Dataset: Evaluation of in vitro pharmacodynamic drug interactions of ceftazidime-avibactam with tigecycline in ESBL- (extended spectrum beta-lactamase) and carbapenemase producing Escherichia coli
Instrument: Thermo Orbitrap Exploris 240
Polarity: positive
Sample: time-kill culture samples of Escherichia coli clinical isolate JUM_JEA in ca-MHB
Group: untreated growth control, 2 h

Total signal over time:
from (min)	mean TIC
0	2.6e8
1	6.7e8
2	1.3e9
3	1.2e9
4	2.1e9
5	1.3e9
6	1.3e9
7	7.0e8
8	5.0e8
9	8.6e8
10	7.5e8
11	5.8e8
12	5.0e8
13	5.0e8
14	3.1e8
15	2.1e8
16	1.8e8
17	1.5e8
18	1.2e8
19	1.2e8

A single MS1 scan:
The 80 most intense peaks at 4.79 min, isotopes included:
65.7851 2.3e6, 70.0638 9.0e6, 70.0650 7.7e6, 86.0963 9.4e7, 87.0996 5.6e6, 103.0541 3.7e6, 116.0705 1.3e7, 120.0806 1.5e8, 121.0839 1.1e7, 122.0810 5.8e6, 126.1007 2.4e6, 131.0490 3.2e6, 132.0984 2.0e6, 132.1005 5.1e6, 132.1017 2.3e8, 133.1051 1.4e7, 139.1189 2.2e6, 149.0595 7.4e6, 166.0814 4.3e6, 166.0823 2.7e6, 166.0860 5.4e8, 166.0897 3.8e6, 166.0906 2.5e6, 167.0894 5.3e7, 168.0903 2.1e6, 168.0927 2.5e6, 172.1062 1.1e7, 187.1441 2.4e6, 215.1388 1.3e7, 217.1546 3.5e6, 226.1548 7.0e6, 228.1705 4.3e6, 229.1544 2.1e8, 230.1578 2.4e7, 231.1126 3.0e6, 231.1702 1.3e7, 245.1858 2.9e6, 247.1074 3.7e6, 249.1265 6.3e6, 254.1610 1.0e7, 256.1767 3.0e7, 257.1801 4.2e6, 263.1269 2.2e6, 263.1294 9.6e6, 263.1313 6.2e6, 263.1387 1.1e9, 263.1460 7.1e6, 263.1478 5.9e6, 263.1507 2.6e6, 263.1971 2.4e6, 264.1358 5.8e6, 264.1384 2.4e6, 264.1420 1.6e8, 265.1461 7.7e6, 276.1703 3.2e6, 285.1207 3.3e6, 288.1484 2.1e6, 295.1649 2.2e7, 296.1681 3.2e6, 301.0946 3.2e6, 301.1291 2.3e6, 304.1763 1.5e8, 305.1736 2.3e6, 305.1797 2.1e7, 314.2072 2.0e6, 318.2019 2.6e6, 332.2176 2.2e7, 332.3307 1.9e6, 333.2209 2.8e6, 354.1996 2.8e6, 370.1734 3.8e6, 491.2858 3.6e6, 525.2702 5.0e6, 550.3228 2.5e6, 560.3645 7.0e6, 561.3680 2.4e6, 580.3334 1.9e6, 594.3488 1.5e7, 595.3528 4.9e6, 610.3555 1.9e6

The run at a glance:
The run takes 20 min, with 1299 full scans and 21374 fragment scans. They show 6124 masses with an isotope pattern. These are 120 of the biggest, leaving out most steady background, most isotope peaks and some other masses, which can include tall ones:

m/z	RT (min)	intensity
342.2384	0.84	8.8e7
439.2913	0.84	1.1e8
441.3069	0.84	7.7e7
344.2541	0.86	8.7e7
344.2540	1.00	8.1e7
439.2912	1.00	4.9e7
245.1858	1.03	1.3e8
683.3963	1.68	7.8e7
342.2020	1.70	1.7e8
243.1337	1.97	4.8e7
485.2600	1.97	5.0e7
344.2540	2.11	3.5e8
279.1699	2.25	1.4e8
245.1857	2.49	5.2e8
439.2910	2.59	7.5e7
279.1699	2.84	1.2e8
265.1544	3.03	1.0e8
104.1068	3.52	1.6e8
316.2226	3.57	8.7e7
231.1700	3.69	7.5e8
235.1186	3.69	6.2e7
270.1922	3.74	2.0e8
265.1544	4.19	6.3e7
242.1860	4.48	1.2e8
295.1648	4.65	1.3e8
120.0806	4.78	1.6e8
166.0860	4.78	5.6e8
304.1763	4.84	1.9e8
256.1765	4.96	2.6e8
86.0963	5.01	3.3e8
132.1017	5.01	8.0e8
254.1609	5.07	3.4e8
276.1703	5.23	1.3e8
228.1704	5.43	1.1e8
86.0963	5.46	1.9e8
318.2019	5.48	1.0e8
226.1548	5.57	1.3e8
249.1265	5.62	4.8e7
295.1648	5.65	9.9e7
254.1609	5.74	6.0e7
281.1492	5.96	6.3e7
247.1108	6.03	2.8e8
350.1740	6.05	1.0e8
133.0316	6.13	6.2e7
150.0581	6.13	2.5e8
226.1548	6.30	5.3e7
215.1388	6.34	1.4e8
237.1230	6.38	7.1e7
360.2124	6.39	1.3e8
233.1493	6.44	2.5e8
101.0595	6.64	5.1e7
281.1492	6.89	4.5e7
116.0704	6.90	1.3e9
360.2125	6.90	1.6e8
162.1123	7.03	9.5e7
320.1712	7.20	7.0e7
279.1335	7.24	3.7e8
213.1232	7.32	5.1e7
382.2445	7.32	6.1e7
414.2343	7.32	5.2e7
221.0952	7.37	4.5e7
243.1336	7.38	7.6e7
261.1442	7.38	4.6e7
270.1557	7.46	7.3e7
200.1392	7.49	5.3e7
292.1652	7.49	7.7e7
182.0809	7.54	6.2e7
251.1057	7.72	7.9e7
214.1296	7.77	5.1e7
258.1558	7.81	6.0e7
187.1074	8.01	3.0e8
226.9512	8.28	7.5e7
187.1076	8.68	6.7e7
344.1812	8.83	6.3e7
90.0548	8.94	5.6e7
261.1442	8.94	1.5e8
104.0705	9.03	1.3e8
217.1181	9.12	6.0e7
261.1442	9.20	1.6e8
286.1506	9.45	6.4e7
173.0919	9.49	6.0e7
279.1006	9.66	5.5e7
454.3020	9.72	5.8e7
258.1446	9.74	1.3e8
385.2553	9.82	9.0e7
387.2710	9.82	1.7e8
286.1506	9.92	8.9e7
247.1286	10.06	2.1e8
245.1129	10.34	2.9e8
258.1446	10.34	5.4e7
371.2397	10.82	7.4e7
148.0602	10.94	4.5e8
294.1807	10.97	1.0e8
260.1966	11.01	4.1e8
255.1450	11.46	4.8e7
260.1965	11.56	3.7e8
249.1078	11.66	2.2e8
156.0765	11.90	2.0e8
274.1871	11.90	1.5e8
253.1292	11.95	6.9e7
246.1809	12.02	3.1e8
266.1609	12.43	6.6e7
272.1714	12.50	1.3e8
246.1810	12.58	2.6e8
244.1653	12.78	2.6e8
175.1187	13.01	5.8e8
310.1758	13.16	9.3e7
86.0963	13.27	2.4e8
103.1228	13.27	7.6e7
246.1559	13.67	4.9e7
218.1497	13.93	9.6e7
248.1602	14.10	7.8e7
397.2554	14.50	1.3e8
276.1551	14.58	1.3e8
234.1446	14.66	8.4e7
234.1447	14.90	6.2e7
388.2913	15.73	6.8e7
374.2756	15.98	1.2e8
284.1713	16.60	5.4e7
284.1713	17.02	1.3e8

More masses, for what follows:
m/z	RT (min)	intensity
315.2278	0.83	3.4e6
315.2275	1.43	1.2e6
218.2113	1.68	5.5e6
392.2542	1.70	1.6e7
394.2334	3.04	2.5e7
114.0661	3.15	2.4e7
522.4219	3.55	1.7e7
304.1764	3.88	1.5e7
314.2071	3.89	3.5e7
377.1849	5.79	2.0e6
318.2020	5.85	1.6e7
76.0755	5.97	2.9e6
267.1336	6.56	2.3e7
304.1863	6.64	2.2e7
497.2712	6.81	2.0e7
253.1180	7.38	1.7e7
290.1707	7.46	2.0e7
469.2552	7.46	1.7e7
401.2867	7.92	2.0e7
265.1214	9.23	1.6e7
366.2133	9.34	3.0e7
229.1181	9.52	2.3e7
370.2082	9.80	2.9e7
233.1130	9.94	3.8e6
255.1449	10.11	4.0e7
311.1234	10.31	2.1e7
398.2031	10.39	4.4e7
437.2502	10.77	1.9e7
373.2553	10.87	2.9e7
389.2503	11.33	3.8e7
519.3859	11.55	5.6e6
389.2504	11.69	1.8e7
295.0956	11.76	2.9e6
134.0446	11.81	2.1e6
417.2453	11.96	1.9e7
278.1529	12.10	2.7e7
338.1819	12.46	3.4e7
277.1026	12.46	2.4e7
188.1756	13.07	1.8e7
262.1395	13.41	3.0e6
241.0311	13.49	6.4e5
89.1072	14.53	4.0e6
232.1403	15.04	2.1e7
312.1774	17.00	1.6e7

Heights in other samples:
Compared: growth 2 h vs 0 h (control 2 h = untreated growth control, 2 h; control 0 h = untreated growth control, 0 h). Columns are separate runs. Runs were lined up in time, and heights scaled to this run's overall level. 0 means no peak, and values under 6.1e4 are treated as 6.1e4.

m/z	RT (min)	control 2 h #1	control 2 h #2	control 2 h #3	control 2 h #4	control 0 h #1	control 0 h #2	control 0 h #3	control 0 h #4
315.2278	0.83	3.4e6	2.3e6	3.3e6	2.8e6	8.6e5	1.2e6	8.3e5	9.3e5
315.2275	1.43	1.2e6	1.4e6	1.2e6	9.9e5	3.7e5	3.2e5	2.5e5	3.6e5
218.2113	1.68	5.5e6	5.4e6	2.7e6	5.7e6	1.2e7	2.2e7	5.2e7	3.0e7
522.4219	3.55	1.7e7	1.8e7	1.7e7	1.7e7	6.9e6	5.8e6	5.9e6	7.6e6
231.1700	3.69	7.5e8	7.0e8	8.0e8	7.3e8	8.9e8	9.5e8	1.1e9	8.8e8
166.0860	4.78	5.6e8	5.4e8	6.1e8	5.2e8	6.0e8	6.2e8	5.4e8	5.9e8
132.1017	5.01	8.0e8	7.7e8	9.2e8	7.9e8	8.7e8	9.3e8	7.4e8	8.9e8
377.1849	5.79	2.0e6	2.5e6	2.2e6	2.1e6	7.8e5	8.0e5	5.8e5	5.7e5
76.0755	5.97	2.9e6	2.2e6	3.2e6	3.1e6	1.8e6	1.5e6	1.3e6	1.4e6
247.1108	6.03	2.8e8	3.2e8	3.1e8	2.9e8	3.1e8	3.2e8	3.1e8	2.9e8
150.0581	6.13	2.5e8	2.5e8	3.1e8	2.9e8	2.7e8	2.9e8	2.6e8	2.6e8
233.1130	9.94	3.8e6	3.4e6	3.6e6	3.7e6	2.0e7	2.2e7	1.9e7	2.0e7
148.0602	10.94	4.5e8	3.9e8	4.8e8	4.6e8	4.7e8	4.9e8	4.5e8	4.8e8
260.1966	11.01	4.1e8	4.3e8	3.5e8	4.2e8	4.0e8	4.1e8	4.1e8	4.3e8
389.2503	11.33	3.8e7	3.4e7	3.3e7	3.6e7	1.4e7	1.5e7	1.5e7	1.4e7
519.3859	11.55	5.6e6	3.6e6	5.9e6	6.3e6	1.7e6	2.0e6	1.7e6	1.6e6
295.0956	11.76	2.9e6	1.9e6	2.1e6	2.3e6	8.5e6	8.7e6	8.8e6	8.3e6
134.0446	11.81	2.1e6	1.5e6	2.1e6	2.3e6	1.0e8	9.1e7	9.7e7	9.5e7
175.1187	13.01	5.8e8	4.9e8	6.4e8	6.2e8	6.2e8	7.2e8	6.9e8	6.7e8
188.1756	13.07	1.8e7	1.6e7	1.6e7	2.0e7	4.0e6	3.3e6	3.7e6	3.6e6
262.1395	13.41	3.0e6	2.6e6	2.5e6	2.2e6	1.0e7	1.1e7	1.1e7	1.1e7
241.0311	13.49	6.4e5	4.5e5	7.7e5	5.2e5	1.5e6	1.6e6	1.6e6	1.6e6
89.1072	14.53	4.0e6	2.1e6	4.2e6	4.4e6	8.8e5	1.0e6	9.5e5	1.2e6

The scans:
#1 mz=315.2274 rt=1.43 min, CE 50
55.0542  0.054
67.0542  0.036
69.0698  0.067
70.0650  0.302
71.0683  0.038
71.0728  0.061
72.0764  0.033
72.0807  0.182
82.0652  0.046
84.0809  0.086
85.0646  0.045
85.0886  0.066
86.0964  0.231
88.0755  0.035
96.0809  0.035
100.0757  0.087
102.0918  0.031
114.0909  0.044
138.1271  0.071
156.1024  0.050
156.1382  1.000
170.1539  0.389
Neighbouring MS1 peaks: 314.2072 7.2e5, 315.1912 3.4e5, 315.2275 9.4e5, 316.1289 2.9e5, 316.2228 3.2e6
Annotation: Ion C16H31N2O4+, likely [M+H]+ of C16H30N2O4; structure open. Estimated probability 0.94. Class: Carboxylic acids and derivatives.
Annotated peaks: 170.1539 = C10H20NO+; 156.1382 = C9H18NO+; 156.1024 = C8H14NO2+; 138.1271 = C9H16N+; 114.0909 = C6H12NO+; 100.0757 = C5H10NO+; 86.0964 = C5H12N+; 85.0646 = C5H9O+; 84.0809 = C5H10N+; 82.0652 = C5H8N+; 72.0807 = C4H10N+; 70.0650 = C4H8N+; 69.0698 = C5H9+; 55.0542 = C4H7+

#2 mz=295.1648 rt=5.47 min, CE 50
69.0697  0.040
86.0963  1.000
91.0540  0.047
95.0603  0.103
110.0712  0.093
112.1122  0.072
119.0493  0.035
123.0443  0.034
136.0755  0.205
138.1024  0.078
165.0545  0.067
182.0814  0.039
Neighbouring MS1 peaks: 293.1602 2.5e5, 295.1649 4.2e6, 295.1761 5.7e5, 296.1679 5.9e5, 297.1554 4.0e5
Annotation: Level 3: C15H22N2O4 | [M+H]+ | Ile-Tyr or isomer | CCC(C)C(N)C(=O)NC(Cc1ccc(O)cc1)C(=O)O. Belongs to Organic acids and derivatives > Carboxylic acids and derivatives.
Annotated peaks: 182.0814 = C9H12NO3+; 165.0545 = C9H9O3+; 136.0755 = C8H10NO+; 123.0443 = C7H7O2+; 119.0493 = C8H7O+; 91.0540 = C7H7+; 86.0963 = C5H12N+

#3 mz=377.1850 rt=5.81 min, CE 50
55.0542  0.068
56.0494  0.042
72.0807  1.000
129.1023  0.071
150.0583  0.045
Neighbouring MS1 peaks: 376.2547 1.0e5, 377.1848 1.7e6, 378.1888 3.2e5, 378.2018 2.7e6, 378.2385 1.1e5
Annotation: Ion C15H29N4O5S+, likely [M+H]+ of C15H28N4O5S; structure open. Estimated probability 1.00. Class: Polypeptides.
Annotated peaks: 150.0583 = C5H12NO2S+; 129.1023 = C6H13N2O+; 72.0807 = C4H10N+; 56.0494 = C3H6N+; 55.0542 = C4H7+

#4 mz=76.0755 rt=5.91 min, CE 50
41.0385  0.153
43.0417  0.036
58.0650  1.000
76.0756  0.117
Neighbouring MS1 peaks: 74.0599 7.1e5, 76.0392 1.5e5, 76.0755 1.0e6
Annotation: Likely 1-Amino-2-propanol, CC(O)CN (C3H9NO, [M+H]+). Estimated probability 0.71. Class: Organonitrogen compounds.
Annotated peaks: 76.0756 = C3H10NO+ (precursor); 58.0650 = C3H8N+ (loss of H2O); 41.0385 = C3H5+ (loss of H2O + NH3)
Structure candidates for C3H9NO [M+H]+, most likely first: 1-Amino-2-propanol, CC(O)CN 0.71; Alaninol, CC(N)CO 0.03; something else 0.26

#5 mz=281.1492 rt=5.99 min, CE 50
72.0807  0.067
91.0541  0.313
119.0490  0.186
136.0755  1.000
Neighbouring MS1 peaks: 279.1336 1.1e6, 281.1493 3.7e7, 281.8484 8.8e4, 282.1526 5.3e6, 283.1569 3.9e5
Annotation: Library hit: Tyrosyl-Valine; C14H20N2O4; [M+H]+; C(NC(=O)C(N)Cc1ccc(O)cc1)(C(=O)O)C(C)C. (Carboxylic acids and derivatives).
Annotated peaks: 136.0755 = C8H10NO+ tyrosine immonium; 119.0490 = C8H7O+; 91.0541 = C7H7+ benzyl/tropylium; 72.0807 = C4H10N+ valine immonium

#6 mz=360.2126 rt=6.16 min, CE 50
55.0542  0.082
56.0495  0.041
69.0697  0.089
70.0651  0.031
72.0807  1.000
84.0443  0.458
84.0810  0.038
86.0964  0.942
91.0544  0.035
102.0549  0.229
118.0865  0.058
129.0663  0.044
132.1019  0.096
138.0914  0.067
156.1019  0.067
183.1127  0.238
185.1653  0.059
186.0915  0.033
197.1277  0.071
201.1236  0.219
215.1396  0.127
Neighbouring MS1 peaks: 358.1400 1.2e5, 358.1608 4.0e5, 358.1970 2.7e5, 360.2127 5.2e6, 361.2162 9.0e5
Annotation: [M+H]+ of C16H29N3O6; a weak lead is Glu-Val-Leu, CC(C)CC(NC(=O)C(NC(=O)C(N)CCC(=O)O)C(C)C)C(=O)O or something close to it. Estimated probability 0.52. Class: Polypeptides.
Annotated peaks: 215.1396 = C10H19N2O3+; 201.1236 = C9H17N2O3+; 197.1277 = C10H17N2O2+; 185.1653 = C10H21N2O+; 183.1127 = C9H15N2O2+; 156.1019 = C8H14NO2+; 138.0914 = C8H12NO+; 132.1019 = C6H14NO2+; 129.0663 = C5H9N2O2+; 118.0865 = C5H12NO2+; 102.0549 = C4H8NO2+; 86.0964 = C5H12N+; 84.0443 = C4H6NO+; 72.0807 = C4H10N+; 69.0697 = C5H9+; 56.0495 = C3H6N+; 55.0542 = C4H7+

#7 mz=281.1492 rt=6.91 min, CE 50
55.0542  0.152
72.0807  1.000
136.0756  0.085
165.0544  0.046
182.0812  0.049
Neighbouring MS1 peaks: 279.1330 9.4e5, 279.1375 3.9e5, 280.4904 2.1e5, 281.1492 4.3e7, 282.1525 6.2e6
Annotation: Val-Tyr, C14H20N2O4, [M+H]+, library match (level 2). SMILES c1cc(CC(NC(=O)C(N)C(C)C)C(=O)O)ccc1O. Class: Carboxylic acids and derivatives.
Annotated peaks: 182.0812 = C9H12NO3+ (*NC(Cc1ccc(O)cc1)C(=O)O); 165.0544 = C9H9O3+ (*C(Cc1ccc(O)cc1)C(=O)O); 136.0756 = C8H10NO+ tyrosine immonium; 72.0807 = C4H10N+ valine immonium; 55.0542 = C4H7+

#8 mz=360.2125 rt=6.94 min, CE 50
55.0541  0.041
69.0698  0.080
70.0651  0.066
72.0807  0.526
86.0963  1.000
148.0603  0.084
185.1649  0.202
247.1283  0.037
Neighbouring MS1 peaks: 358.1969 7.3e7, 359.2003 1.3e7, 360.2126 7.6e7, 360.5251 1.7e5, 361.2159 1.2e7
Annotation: [M+H]+ of C16H29N3O6; a weak lead is Ile-Val-Glu, CCC(C)C(N)C(=O)NC(C(=O)NC(CCC(=O)O)C(=O)O)C(C)C or something close to it. Estimated probability 0.52. Class: Polypeptides.
Annotated peaks: 185.1649 = C10H21N2O+; 148.0603 = C5H10NO4+; 86.0963 = C5H12N+; 72.0807 = C4H10N+; 70.0651 = C4H8N+; 69.0698 = C5H9+; 55.0541 = C4H7+
Structure candidates for C16H29N3O6 [M+H]+, most likely first: Ile-Val-Glu, CCC(C)C(N)C(=O)NC(C(=O)NC(CCC(=O)O)C(=O)O)C(C)C 0.42; Leu-Val-Glu, CC(C)CC(N)C(=O)NC(C(=O)NC(CCC(=O)O)C(=O)O)C(C)C 0.06; Val-Ile-Glu, CCC(C)C(NC(=O)C(N)C(C)C)C(=O)NC(CCC(=O)O)C(=O)O 0.04; something else 0.48

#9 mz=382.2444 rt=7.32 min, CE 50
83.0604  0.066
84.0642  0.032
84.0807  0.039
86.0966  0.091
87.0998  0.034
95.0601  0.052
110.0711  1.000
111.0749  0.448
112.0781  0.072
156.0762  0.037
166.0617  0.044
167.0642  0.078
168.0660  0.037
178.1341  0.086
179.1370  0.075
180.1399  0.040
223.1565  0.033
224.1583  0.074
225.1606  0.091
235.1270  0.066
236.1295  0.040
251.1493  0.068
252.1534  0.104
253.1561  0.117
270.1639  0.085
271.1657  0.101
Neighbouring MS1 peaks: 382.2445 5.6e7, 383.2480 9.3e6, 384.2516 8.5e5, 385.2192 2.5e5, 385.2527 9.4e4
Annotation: [M+H]+ of C18H31N5O4; a weak lead is CCC(C)C(NC(=O)C(CC(C)C)NC(=O)C(N)Cc1cnc[nH]1)C(=O)O or something close to it. Estimated probability 0.51. Class: Polypeptides.
Annotated peaks: 271.1657 = C13H23N2O4+; 251.1493 = C12H19N4O2+; 178.1341 = C10H16N3+; 166.0617 = C7H8N3O2+; 110.0711 = C5H8N3+; 95.0601 = C5H7N2+; 86.0966 = C5H12N+; 83.0604 = C4H7N2+

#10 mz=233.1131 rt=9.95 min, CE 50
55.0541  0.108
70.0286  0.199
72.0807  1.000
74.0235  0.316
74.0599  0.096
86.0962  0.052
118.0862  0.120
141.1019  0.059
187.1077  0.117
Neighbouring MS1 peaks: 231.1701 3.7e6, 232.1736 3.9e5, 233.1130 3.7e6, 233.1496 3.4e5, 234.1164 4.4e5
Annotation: [M+H]+ of C9H16N2O5. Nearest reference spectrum Aspartyl-Valine, CC(C)C(NC(=O)C(N)CC(=O)O)C(=O)O; the fit is partial, so an isomer is as likely. Class: Carboxylic acids and derivatives.
Annotated peaks: 187.1077 = C8H15N2O3+ (loss of CH2O2); 141.1019 = C7H13N2O+ (loss of C2H4O4); 118.0862 = C5H12NO2+; 74.0235 = C2H4NO2+; 72.0807 = C4H10N+; 70.0286 = C3H4NO+

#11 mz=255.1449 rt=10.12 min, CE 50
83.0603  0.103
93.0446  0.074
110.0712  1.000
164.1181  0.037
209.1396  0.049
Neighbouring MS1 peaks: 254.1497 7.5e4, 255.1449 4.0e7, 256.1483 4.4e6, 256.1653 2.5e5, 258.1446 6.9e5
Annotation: Tentative: histidyl-dl-valine (C11H18N4O3, [M+H]+), CC(C)C(NC(=O)C(N)Cc1c[nH]cn1)C(=O)O, or a close isomer. (Organic acids and derivatives > Carboxylic acids and derivatives).
Annotated peaks: 209.1396 = C10H17N4O+ (loss of CH2O2); 164.1181 = C9H14N3+ (loss of C2H5NO3); 110.0712 = C5H8N3+; 93.0446 = C5H5N2+; 83.0603 = C4H7N2+

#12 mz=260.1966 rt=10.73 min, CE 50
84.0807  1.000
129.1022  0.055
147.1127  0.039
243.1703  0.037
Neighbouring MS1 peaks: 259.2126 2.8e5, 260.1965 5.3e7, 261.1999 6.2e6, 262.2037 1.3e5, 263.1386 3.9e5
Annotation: Level 2: H-Lys-Leu-OH | C12H25N3O3 | [M+H]+ | CC(C)CC(NC(=O)C(N)CCCCN)C(=O)O No standard was run, so an isomer is possible. Compound class: Carboxylic acids and derivatives.
Annotated peaks: 243.1703 = C12H23N2O3+ (loss of NH3); 147.1127 = C6H15N2O2+; 129.1022 = C6H13N2O+; 84.0807 = C5H10N+

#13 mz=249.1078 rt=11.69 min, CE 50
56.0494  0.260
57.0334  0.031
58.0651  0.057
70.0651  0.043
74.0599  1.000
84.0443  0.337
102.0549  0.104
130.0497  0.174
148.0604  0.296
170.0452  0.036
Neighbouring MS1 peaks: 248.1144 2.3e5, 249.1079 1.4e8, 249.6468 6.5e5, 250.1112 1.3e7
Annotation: [M+H]+ of C9H16N2O6; probably Thr-Glu, CC(O)C(N)C(=O)NC(CCC(=O)O)C(=O)O or a near isomer. Estimated probability 0.72. Class: Carboxylic acids and derivatives.
Annotated peaks: 148.0604 = C5H10NO4+; 130.0497 = C5H8NO3+; 102.0549 = C4H8NO2+; 84.0443 = C4H6NO+; 74.0599 = C3H8NO+; 70.0651 = C4H8N+; 58.0651 = C3H8N+; 56.0494 = C3H6N+

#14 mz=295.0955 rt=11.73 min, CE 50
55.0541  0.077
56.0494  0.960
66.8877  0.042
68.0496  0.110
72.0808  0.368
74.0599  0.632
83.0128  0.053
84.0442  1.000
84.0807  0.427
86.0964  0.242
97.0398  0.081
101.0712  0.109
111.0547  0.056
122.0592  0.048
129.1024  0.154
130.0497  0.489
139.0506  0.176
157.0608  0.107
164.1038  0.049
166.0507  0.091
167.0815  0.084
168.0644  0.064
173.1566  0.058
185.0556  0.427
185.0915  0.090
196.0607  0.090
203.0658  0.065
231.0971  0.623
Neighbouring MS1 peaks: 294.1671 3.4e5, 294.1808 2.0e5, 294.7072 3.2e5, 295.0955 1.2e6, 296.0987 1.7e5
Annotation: Ion C10H19N2O6S+, likely [M+H]+ of C10H18N2O6S; structure open. Estimated probability 0.98. Class: Carboxylic acids and derivatives.
Annotated peaks: 231.0971 = C9H15N2O5+ (loss of CH4OS); 203.0658 = C7H11N2O5+ (loss of C3H8OS); 196.0607 = C9H10NO4+; 185.0915 = C8H13N2O3+; 185.0556 = C7H9N2O4+; 168.0644 = C8H10NO3+; 167.0815 = C8H11N2O2+; 166.0507 = C8H8NO3+; 157.0608 = C6H9N2O3+; 139.0506 = C6H7N2O2+; 130.0497 = C5H8NO3+; 129.1024 = C6H13N2O+; 122.0592 = C7H8NO+; 111.0547 = C5H7N2O+; 101.0712 = C4H9N2O+; 97.0398 = C4H5N2O+; 86.0964 = C5H12N+; 84.0807 = C5H10N+; 84.0442 = C4H6NO+; 83.0128 = C4H3O2+; 74.0599 = C3H8NO+; 72.0808 = C4H10N+; 68.0496 = C4H6N+; 56.0494 = C3H6N+; 55.0541 = C4H7+
Structure candidates for C10H18N2O6S [M+H]+, most likely first: C[S+]([O-])CCC(NC(=O)C(N)CCC(=O)O)C(=O)O 0.10; CS(=O)CCC(N)C(=O)NC(CCC(=O)O)C(=O)O (in silico) 0.05; something else 0.85

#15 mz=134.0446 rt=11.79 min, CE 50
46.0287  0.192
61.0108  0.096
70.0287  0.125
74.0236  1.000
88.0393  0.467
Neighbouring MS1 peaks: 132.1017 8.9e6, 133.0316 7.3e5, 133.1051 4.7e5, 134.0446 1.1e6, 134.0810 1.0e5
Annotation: Aspartic acid, NC(CC(=O)O)C(=O)O; C4H7NO4, [M+H]+. No standard was run. Estimated probability 0.92. Class: Carboxylic acids and derivatives.
Annotated peaks: 88.0393 = C3H6NO2+ (loss of CH2O2); 74.0236 = C2H4NO2+ (loss of C2H4O2); 70.0287 = C3H4NO+ (loss of CH2O2 + H2O); 46.0287 = CH4NO+ (loss of C3H4O3)
Structure candidates for C4H7NO4 [M+H]+, most likely first: Aspartic acid, NC(CC(=O)O)C(=O)O 0.92; something else 0.08

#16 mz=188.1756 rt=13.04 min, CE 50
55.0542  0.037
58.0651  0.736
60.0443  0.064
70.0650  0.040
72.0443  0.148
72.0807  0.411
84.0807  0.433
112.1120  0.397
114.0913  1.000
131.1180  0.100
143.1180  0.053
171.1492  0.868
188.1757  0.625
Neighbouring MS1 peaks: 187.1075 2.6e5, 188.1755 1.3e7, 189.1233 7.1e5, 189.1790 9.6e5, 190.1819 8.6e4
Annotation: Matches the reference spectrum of N8-Acetylspermidine. Formula C9H21N3O, ion [M+H]+, structure CC(O)=NCCCCNCCCN. Compound class: Organic acids and derivatives > Carboximidic acids and derivatives.
Annotated peaks: 188.1757 = C9H22N3O+ (precursor); 171.1492 = C9H19N2O+ (loss of NH3); 143.1180 = C7H15N2O+ (loss of C2H7N); 131.1180 = C6H15N2O+ (*NCCCCN=C(C)O); 114.0913 = C6H12NO+ (*CCCCN=C(C)O); 112.1120 = C7H14N+ (loss of C2H8N2O); 84.0807 = C5H10N+; 72.0807 = C4H10N+; 72.0443 = C3H6NO+; 70.0650 = C4H8N+; 60.0443 = C2H6NO+; 58.0651 = C3H8N+; 55.0542 = C4H7+

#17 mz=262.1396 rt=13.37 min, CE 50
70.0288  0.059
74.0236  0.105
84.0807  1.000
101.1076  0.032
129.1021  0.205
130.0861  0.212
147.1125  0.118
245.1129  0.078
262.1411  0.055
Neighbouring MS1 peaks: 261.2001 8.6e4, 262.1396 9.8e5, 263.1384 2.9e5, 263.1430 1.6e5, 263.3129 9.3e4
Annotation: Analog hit: Lysyl-serine | NCCCCC(N)C(=O)NC(CO)C(=O)O | [M+H]+ | delta +27.9949 | +CO. Formula C10H19N3O5, [M+H]+. Treat the relationship as a lead only.
Annotated peaks: 262.1411 = C10H20N3O5+ (precursor); 245.1129 = C10H17N2O5+ (loss of NH3); 147.1125 = C6H15N2O2+; 130.0861 = C6H12NO2+; 129.1021 = C6H13N2O+; 101.1076 = C5H13N2+; 84.0807 = C5H10N+

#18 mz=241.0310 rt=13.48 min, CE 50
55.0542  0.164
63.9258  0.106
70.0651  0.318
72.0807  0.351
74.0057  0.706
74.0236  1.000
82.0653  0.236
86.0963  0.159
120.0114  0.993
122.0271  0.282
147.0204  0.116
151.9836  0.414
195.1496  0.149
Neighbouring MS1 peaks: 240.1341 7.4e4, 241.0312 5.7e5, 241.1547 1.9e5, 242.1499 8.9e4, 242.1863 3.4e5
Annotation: Cystine, NC(CSSCC(N)C(=O)O)C(=O)O; C6H12N2O4S2, [M+H]+. No standard was run. Estimated probability 0.93. Class: Carboxylic acids and derivatives.
Annotated peaks: 151.9836 = C3H6NO2S2+ (loss of C3H7NO2); 122.0271 = C3H8NO2S+; 120.0114 = C3H6NO2S+; 86.0963 = C5H12N+; 82.0653 = C5H8N+; 74.0236 = C2H4NO2+; 74.0057 = C2H4NS+; 72.0807 = C4H10N+; 70.0651 = C4H8N+; 55.0542 = C4H7+
Structure candidates for C6H12N2O4S2 [M+H]+, most likely first: Cystine, NC(CSSCC(N)C(=O)O)C(=O)O 0.93; something else 0.07

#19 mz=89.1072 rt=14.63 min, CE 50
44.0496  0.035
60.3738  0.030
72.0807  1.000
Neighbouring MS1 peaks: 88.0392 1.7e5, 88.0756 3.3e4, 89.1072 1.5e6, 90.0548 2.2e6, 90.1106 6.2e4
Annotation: Ion C4H13N2+, likely [M+H]+ of C4H12N2; structure open. Estimated probability 0.87. Class: Organonitrogen compounds.
Annotated peaks: 72.0807 = C4H10N+ (loss of NH3)
Structure candidates for C4H12N2 [M+H]+, most likely first: Putrescine, NCCCCN 0.37; something else 0.63

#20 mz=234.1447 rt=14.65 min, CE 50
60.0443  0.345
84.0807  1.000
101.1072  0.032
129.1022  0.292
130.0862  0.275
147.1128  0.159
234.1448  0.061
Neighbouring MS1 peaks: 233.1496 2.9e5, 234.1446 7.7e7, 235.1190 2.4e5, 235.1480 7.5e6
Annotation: [M+H]+ of C9H19N3O4; probably Seryl-lysine, NCCCCC(NC(=O)C(N)CO)C(=O)O or a near isomer. Estimated probability 0.78. Class: Carboxylic acids and derivatives.
Annotated peaks: 234.1448 = C9H20N3O4+ (precursor); 147.1128 = C6H15N2O2+ (loss of C3H5NO2); 130.0862 = C6H12NO2+; 129.1022 = C6H13N2O+; 84.0807 = C5H10N+; 60.0443 = C2H6NO+

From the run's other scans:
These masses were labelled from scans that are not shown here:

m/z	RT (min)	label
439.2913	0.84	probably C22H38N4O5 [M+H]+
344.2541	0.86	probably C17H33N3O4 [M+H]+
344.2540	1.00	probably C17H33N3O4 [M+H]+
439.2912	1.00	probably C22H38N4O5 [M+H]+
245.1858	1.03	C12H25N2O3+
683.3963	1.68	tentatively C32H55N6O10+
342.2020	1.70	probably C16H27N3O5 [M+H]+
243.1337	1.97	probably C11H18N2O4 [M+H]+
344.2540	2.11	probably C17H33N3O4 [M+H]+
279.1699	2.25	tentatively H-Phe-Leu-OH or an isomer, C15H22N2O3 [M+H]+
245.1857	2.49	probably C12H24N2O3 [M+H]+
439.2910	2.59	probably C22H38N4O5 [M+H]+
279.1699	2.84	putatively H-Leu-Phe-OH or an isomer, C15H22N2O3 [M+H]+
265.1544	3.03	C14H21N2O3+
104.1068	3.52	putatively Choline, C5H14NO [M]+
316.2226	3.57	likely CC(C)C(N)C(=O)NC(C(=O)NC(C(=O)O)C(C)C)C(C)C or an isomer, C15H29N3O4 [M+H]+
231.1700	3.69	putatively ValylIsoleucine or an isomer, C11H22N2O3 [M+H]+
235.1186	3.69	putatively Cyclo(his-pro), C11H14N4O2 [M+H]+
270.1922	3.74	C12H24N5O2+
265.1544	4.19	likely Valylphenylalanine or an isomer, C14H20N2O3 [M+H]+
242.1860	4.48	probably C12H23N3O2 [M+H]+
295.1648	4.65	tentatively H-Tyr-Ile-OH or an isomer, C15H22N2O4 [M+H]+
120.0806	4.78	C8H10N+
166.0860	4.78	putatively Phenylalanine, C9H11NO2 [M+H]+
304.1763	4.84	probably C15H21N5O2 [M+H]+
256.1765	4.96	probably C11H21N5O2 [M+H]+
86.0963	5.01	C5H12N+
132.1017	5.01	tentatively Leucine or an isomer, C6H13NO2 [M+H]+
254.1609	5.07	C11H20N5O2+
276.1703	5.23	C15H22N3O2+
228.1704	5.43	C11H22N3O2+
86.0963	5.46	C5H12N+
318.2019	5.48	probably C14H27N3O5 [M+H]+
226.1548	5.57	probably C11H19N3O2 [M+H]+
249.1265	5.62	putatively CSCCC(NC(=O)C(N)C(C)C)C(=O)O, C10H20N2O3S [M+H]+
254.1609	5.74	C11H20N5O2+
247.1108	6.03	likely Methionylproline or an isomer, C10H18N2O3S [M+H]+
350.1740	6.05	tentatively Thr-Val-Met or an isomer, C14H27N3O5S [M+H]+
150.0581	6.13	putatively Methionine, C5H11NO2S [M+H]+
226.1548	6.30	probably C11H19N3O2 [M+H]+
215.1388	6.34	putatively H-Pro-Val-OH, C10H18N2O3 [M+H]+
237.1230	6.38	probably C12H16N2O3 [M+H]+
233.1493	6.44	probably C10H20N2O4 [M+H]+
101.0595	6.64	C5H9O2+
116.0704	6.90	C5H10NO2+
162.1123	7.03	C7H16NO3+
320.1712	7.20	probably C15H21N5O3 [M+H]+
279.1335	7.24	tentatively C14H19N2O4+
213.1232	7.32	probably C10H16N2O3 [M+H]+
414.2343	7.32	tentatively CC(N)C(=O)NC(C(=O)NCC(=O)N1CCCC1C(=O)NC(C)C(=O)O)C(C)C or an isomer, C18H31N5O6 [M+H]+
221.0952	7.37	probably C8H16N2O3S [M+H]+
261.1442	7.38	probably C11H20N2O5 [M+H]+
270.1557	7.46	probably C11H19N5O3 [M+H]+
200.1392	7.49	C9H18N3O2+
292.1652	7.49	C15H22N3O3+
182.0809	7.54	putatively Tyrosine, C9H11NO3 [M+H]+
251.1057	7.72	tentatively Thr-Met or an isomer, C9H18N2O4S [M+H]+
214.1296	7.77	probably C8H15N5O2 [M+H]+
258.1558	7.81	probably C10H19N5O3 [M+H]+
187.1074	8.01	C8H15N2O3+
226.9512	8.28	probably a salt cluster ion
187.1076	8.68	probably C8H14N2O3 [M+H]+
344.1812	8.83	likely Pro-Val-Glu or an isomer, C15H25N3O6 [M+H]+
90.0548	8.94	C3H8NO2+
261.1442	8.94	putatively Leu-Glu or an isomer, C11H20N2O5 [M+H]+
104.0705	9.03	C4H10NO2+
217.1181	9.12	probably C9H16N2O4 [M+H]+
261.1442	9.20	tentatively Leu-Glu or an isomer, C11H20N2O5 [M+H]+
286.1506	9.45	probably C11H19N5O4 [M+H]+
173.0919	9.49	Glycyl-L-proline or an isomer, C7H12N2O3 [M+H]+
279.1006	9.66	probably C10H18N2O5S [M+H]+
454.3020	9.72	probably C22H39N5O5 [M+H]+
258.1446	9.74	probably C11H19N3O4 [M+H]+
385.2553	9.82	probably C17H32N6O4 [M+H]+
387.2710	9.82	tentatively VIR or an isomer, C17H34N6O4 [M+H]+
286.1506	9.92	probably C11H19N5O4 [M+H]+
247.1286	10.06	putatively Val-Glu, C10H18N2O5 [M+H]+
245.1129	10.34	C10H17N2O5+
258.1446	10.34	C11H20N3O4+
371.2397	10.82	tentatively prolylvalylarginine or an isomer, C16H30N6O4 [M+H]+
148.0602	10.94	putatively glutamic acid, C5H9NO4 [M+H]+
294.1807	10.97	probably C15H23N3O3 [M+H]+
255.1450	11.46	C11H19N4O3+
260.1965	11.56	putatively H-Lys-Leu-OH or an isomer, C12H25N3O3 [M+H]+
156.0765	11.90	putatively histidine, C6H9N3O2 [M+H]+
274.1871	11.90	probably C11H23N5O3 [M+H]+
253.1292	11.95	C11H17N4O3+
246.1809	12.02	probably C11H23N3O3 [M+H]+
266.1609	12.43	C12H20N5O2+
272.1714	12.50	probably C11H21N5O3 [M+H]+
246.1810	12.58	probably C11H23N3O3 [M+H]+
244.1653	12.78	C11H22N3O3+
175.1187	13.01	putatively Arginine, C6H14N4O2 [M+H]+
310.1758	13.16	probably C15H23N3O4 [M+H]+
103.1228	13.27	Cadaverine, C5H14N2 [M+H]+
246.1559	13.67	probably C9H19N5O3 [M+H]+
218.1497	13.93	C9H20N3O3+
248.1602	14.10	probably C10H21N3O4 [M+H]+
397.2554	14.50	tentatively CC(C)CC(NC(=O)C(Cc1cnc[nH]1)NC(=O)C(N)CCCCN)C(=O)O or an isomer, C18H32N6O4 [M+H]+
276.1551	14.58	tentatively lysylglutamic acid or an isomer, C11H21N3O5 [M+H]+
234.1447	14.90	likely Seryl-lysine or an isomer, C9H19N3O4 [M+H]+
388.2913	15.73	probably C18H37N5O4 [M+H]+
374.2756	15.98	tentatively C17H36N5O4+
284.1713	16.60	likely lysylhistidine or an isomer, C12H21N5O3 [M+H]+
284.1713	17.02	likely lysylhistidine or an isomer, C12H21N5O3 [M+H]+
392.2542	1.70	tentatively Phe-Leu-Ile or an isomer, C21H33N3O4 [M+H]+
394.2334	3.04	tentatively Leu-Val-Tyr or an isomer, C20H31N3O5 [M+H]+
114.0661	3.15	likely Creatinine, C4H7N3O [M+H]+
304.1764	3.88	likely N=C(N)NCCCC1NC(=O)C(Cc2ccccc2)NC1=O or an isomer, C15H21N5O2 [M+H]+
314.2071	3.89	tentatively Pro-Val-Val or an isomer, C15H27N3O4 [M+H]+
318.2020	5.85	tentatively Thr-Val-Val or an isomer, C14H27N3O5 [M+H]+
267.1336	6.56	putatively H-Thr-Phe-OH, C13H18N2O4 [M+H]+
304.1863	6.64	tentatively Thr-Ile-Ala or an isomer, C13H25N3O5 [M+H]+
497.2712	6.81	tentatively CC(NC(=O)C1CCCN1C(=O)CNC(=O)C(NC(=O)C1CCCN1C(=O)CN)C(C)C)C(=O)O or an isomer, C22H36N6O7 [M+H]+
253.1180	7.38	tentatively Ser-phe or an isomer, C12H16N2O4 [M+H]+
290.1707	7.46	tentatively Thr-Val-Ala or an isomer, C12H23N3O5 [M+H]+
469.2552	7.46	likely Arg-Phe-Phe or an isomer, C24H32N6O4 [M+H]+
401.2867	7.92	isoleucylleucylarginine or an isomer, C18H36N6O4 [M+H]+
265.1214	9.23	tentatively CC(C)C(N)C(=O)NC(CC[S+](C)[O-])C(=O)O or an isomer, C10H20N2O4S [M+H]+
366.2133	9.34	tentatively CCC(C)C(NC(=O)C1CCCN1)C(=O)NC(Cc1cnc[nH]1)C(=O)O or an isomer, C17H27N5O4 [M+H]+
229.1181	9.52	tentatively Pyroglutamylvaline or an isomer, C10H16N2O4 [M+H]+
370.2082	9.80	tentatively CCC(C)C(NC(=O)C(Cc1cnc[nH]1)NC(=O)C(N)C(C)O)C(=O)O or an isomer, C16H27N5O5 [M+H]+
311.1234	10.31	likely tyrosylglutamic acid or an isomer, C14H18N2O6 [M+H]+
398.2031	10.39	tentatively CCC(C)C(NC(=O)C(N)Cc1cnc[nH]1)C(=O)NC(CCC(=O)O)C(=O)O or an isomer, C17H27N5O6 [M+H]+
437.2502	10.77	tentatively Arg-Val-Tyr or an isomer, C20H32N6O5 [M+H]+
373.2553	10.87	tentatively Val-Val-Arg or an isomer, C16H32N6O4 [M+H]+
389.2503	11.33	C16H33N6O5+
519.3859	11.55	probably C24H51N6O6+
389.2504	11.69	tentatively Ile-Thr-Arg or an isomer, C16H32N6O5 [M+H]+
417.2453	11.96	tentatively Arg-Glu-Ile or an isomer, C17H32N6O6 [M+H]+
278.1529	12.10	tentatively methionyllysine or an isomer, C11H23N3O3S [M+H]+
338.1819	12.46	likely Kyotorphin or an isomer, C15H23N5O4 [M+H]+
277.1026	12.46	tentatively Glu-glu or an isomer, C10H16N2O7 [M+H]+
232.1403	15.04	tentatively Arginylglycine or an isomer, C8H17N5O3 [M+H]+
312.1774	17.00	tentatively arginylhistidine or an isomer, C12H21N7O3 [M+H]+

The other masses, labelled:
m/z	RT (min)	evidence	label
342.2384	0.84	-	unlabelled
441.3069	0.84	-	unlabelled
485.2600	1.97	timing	probably [2M+H]+ of the molecule that gives 243.1337 (C11H18N2O4)
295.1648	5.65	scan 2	tentatively Ile-Tyr or an isomer, C15H22N2O4 [M+H]+
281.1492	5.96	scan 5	putatively Tyrosyl-Valine, C14H20N2O4 [M+H]+
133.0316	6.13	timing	probably [M+H-NH3]+ of the molecule that gives 150.0581 (putatively Methionine)
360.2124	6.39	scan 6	tentatively Glu-Val-Leu or an isomer, C16H29N3O6 [M+H]+
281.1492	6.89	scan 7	putatively Val-Tyr, C14H20N2O4 [M+H]+
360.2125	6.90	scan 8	tentatively Ile-Val-Glu or an isomer, C16H29N3O6 [M+H]+
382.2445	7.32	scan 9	tentatively CCC(C)C(NC(=O)C(CC(C)C)NC(=O)C(N)Cc1cnc[nH]1)C(=O)O or an isomer, C18H31N5O4 [M+H]+
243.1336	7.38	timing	probably [M+H-H2O]+ of the molecule that gives 261.1442 (C11H20N2O5)
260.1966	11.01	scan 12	putatively H-Lys-Leu-OH or an isomer, C12H25N3O3 [M+H]+
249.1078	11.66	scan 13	likely Thr-Glu or an isomer, C9H16N2O6 [M+H]+
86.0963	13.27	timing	probably [M+H-NH3]+ of the molecule that gives 103.1228 (Cadaverine)
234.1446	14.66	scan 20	likely Seryl-lysine or an isomer, C9H19N3O4 [M+H]+
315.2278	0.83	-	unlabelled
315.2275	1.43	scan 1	probably C16H30N2O4 [M+H]+
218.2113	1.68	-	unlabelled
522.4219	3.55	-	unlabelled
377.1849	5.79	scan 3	probably C15H28N4O5S [M+H]+
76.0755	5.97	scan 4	likely 1-Amino-2-propanol, C3H9NO [M+H]+
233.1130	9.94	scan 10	tentatively Aspartyl-Valine or an isomer, C9H16N2O5 [M+H]+
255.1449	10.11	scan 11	tentatively histidyl-dl-valine or an isomer, C11H18N4O3 [M+H]+
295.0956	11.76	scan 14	probably C10H18N2O6S [M+H]+
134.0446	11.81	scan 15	Aspartic acid, C4H7NO4 [M+H]+
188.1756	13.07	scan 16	putatively N8-Acetylspermidine, C9H21N3O [M+H]+
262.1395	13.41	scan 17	probably C10H19N3O5 [M+H]+
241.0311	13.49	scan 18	Cystine, C6H12N2O4S2 [M+H]+
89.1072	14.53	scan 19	probably C4H12N2 [M+H]+

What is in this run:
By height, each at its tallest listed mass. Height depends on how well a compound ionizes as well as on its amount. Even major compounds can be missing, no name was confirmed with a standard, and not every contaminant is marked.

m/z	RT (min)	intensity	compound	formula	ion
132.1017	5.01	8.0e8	tentatively Leucine or an isomer	C6H13NO2	[M+H]+
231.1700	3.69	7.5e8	putatively ValylIsoleucine or an isomer	C11H22N2O3	[M+H]+
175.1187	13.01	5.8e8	putatively Arginine	C6H14N4O2	[M+H]+
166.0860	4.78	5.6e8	putatively Phenylalanine	C9H11NO2	[M+H]+
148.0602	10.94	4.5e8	putatively glutamic acid	C5H9NO4	[M+H]+
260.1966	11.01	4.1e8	putatively H-Lys-Leu-OH or an isomer	C12H25N3O3	[M+H]+
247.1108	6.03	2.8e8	likely Methionylproline or an isomer	C10H18N2O3S	[M+H]+
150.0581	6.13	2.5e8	putatively Methionine	C5H11NO2S	[M+H]+
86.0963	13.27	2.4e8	Cadaverine	C5H14N2	probably [M+H-NH3]+
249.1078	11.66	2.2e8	likely Thr-Glu or an isomer	C9H16N2O6	[M+H]+
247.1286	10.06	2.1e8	putatively Val-Glu	C10H18N2O5	[M+H]+
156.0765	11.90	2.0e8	putatively histidine	C6H9N3O2	[M+H]+
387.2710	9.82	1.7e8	tentatively VIR or an isomer	C17H34N6O4	[M+H]+
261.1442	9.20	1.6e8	tentatively Leu-Glu or an isomer	C11H20N2O5	[M+H]+
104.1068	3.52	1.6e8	putatively Choline	C5H14NO	[M]+
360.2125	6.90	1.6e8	tentatively Ile-Val-Glu or an isomer	C16H29N3O6	[M+H]+
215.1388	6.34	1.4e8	putatively H-Pro-Val-OH	C10H18N2O3	[M+H]+
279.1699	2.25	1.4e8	tentatively H-Phe-Leu-OH or an isomer	C15H22N2O3	[M+H]+
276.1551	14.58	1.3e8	tentatively lysylglutamic acid or an isomer	C11H21N3O5	[M+H]+
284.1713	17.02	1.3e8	likely lysylhistidine or an isomer	C12H21N5O3	[M+H]+
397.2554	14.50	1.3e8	tentatively CC(C)CC(NC(=O)C(Cc1cnc[nH]1)NC(=O)C(N)CCCCN)C(=O)O or an isomer	C18H32N6O4	[M+H]+
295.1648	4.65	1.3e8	tentatively H-Tyr-Ile-OH or an isomer	C15H22N2O4	[M+H]+
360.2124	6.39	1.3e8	tentatively Glu-Val-Leu or an isomer	C16H29N3O6	[M+H]+
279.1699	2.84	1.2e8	putatively H-Leu-Phe-OH or an isomer	C15H22N2O3	[M+H]+
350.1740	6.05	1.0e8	tentatively Thr-Val-Met or an isomer	C14H27N3O5S	[M+H]+
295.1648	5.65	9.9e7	tentatively Ile-Tyr or an isomer	C15H22N2O4	[M+H]+
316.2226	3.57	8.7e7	likely CC(C)C(N)C(=O)NC(C(=O)NC(C(=O)O)C(C)C)C(C)C or an isomer	C15H29N3O4	[M+H]+
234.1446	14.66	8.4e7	likely Seryl-lysine or an isomer	C9H19N3O4	[M+H]+
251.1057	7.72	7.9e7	tentatively Thr-Met or an isomer	C9H18N2O4S	[M+H]+
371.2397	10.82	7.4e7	tentatively prolylvalylarginine or an isomer	C16H30N6O4	[M+H]+
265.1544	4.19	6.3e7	likely Valylphenylalanine or an isomer	C14H20N2O3	[M+H]+
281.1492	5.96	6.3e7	putatively Tyrosyl-Valine	C14H20N2O4	[M+H]+
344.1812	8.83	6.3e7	likely Pro-Val-Glu or an isomer	C15H25N3O6	[M+H]+
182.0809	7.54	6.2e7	putatively Tyrosine	C9H11NO3	[M+H]+
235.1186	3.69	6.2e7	putatively Cyclo(his-pro)	C11H14N4O2	[M+H]+
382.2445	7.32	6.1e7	tentatively CCC(C)C(NC(=O)C(CC(C)C)NC(=O)C(N)Cc1cnc[nH]1)C(=O)O or an isomer	C18H31N5O4	[M+H]+
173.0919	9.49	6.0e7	Glycyl-L-proline or an isomer	C7H12N2O3	[M+H]+
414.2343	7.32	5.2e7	tentatively CC(N)C(=O)NC(C(=O)NCC(=O)N1CCCC1C(=O)NC(C)C(=O)O)C(C)C or an isomer	C18H31N5O6	[M+H]+
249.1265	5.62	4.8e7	putatively CSCCC(NC(=O)C(N)C(C)C)C(=O)O	C10H20N2O3S	[M+H]+
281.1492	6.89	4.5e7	putatively Val-Tyr	C14H20N2O4	[M+H]+
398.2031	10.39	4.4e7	tentatively CCC(C)C(NC(=O)C(N)Cc1cnc[nH]1)C(=O)NC(CCC(=O)O)C(=O)O or an isomer	C17H27N5O6	[M+H]+
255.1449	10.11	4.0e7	tentatively histidyl-dl-valine or an isomer	C11H18N4O3	[M+H]+
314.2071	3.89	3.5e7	tentatively Pro-Val-Val or an isomer	C15H27N3O4	[M+H]+
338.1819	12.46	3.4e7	likely Kyotorphin or an isomer	C15H23N5O4	[M+H]+
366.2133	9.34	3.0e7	tentatively CCC(C)C(NC(=O)C1CCCN1)C(=O)NC(Cc1cnc[nH]1)C(=O)O or an isomer	C17H27N5O4	[M+H]+
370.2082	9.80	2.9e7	tentatively CCC(C)C(NC(=O)C(Cc1cnc[nH]1)NC(=O)C(N)C(C)O)C(=O)O or an isomer	C16H27N5O5	[M+H]+
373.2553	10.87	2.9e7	tentatively Val-Val-Arg or an isomer	C16H32N6O4	[M+H]+
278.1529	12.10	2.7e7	tentatively methionyllysine or an isomer	C11H23N3O3S	[M+H]+
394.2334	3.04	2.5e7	tentatively Leu-Val-Tyr or an isomer	C20H31N3O5	[M+H]+
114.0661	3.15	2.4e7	likely Creatinine	C4H7N3O	[M+H]+
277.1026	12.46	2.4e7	tentatively Glu-glu or an isomer	C10H16N2O7	[M+H]+
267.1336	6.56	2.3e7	putatively H-Thr-Phe-OH	C13H18N2O4	[M+H]+
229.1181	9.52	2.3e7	tentatively Pyroglutamylvaline or an isomer	C10H16N2O4	[M+H]+
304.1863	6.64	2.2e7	tentatively Thr-Ile-Ala or an isomer	C13H25N3O5	[M+H]+
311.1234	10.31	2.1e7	likely tyrosylglutamic acid or an isomer	C14H18N2O6	[M+H]+
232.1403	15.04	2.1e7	tentatively Arginylglycine or an isomer	C8H17N5O3	[M+H]+
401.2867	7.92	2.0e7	isoleucylleucylarginine or an isomer	C18H36N6O4	[M+H]+
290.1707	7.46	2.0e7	tentatively Thr-Val-Ala or an isomer	C12H23N3O5	[M+H]+
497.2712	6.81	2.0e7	tentatively CC(NC(=O)C1CCCN1C(=O)CNC(=O)C(NC(=O)C1CCCN1C(=O)CN)C(C)C)C(=O)O or an isomer	C22H36N6O7	[M+H]+
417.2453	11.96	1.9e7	tentatively Arg-Glu-Ile or an isomer	C17H32N6O6	[M+H]+
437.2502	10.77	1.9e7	tentatively Arg-Val-Tyr or an isomer	C20H32N6O5	[M+H]+
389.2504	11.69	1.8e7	tentatively Ile-Thr-Arg or an isomer	C16H32N6O5	[M+H]+
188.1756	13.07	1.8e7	putatively N8-Acetylspermidine	C9H21N3O	[M+H]+
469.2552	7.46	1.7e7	likely Arg-Phe-Phe or an isomer	C24H32N6O4	[M+H]+
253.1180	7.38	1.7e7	tentatively Ser-phe or an isomer	C12H16N2O4	[M+H]+
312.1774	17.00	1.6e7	tentatively arginylhistidine or an isomer	C12H21N7O3	[M+H]+
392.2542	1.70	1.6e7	tentatively Phe-Leu-Ile or an isomer	C21H33N3O4	[M+H]+
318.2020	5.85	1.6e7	tentatively Thr-Val-Val or an isomer	C14H27N3O5	[M+H]+
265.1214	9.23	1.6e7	tentatively CC(C)C(N)C(=O)NC(CC[S+](C)[O-])C(=O)O or an isomer	C10H20N2O4S	[M+H]+
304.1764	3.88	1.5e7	likely N=C(N)NCCCC1NC(=O)C(Cc2ccccc2)NC1=O or an isomer	C15H21N5O2	[M+H]+

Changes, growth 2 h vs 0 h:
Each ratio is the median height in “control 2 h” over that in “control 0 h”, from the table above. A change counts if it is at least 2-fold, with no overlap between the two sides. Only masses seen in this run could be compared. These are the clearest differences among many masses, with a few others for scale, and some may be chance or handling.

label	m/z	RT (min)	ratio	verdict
putatively N8-Acetylspermidine, C9H21N3O [M+H]+	188.1756	13.07	4.7	higher in control 2 h
probably C4H12N2 [M+H]+	89.1072	14.53	4.2	higher in control 2 h
probably C16H30N2O4 [M+H]+	315.2275	1.43	3.5	higher in control 2 h
unlabelled	315.2278	0.83	3.4	higher in control 2 h
probably C24H51N6O6+	519.3859	11.55	3.4	higher in control 2 h
probably C15H28N4O5S [M+H]+	377.1849	5.79	3.2	higher in control 2 h
unlabelled	522.4219	3.55	2.7	higher in control 2 h
C16H33N6O5+	389.2503	11.33	2.4	higher in control 2 h
likely 1-Amino-2-propanol, C3H9NO [M+H]+	76.0755	5.97	2.1	higher in control 2 h
putatively Methionine, C5H11NO2S [M+H]+	150.0581	6.13	1	no clear change
putatively H-Lys-Leu-OH or an isomer, C12H25N3O3 [M+H]+	260.1966	11.01	1	no clear change
likely Methionylproline or an isomer, C10H18N2O3S [M+H]+	247.1108	6.03	0.97	no clear change
putatively glutamic acid, C5H9NO4 [M+H]+	148.0602	10.94	0.96	no clear change
putatively Phenylalanine, C9H11NO2 [M+H]+	166.0860	4.78	0.92	no clear change
tentatively Leucine or an isomer, C6H13NO2 [M+H]+	132.1017	5.01	0.9	no clear change
putatively Arginine, C6H14N4O2 [M+H]+	175.1187	13.01	0.88	no clear change
putatively ValylIsoleucine or an isomer, C11H22N2O3 [M+H]+	231.1700	3.69	0.8	no clear change
Cystine, C6H12N2O4S2 [M+H]+	241.0311	13.49	0.36	lower in control 2 h
probably C10H18N2O6S [M+H]+	295.0956	11.76	0.26	lower in control 2 h
probably C10H19N3O5 [M+H]+	262.1395	13.41	0.23	lower in control 2 h
unlabelled	218.2113	1.68	0.21	lower in control 2 h
tentatively Aspartyl-Valine or an isomer, C9H16N2O5 [M+H]+	233.1130	9.94	0.18	lower in control 2 h
Aspartic acid, C4H7NO4 [M+H]+	134.0446	11.81	0.022	lower in control 2 h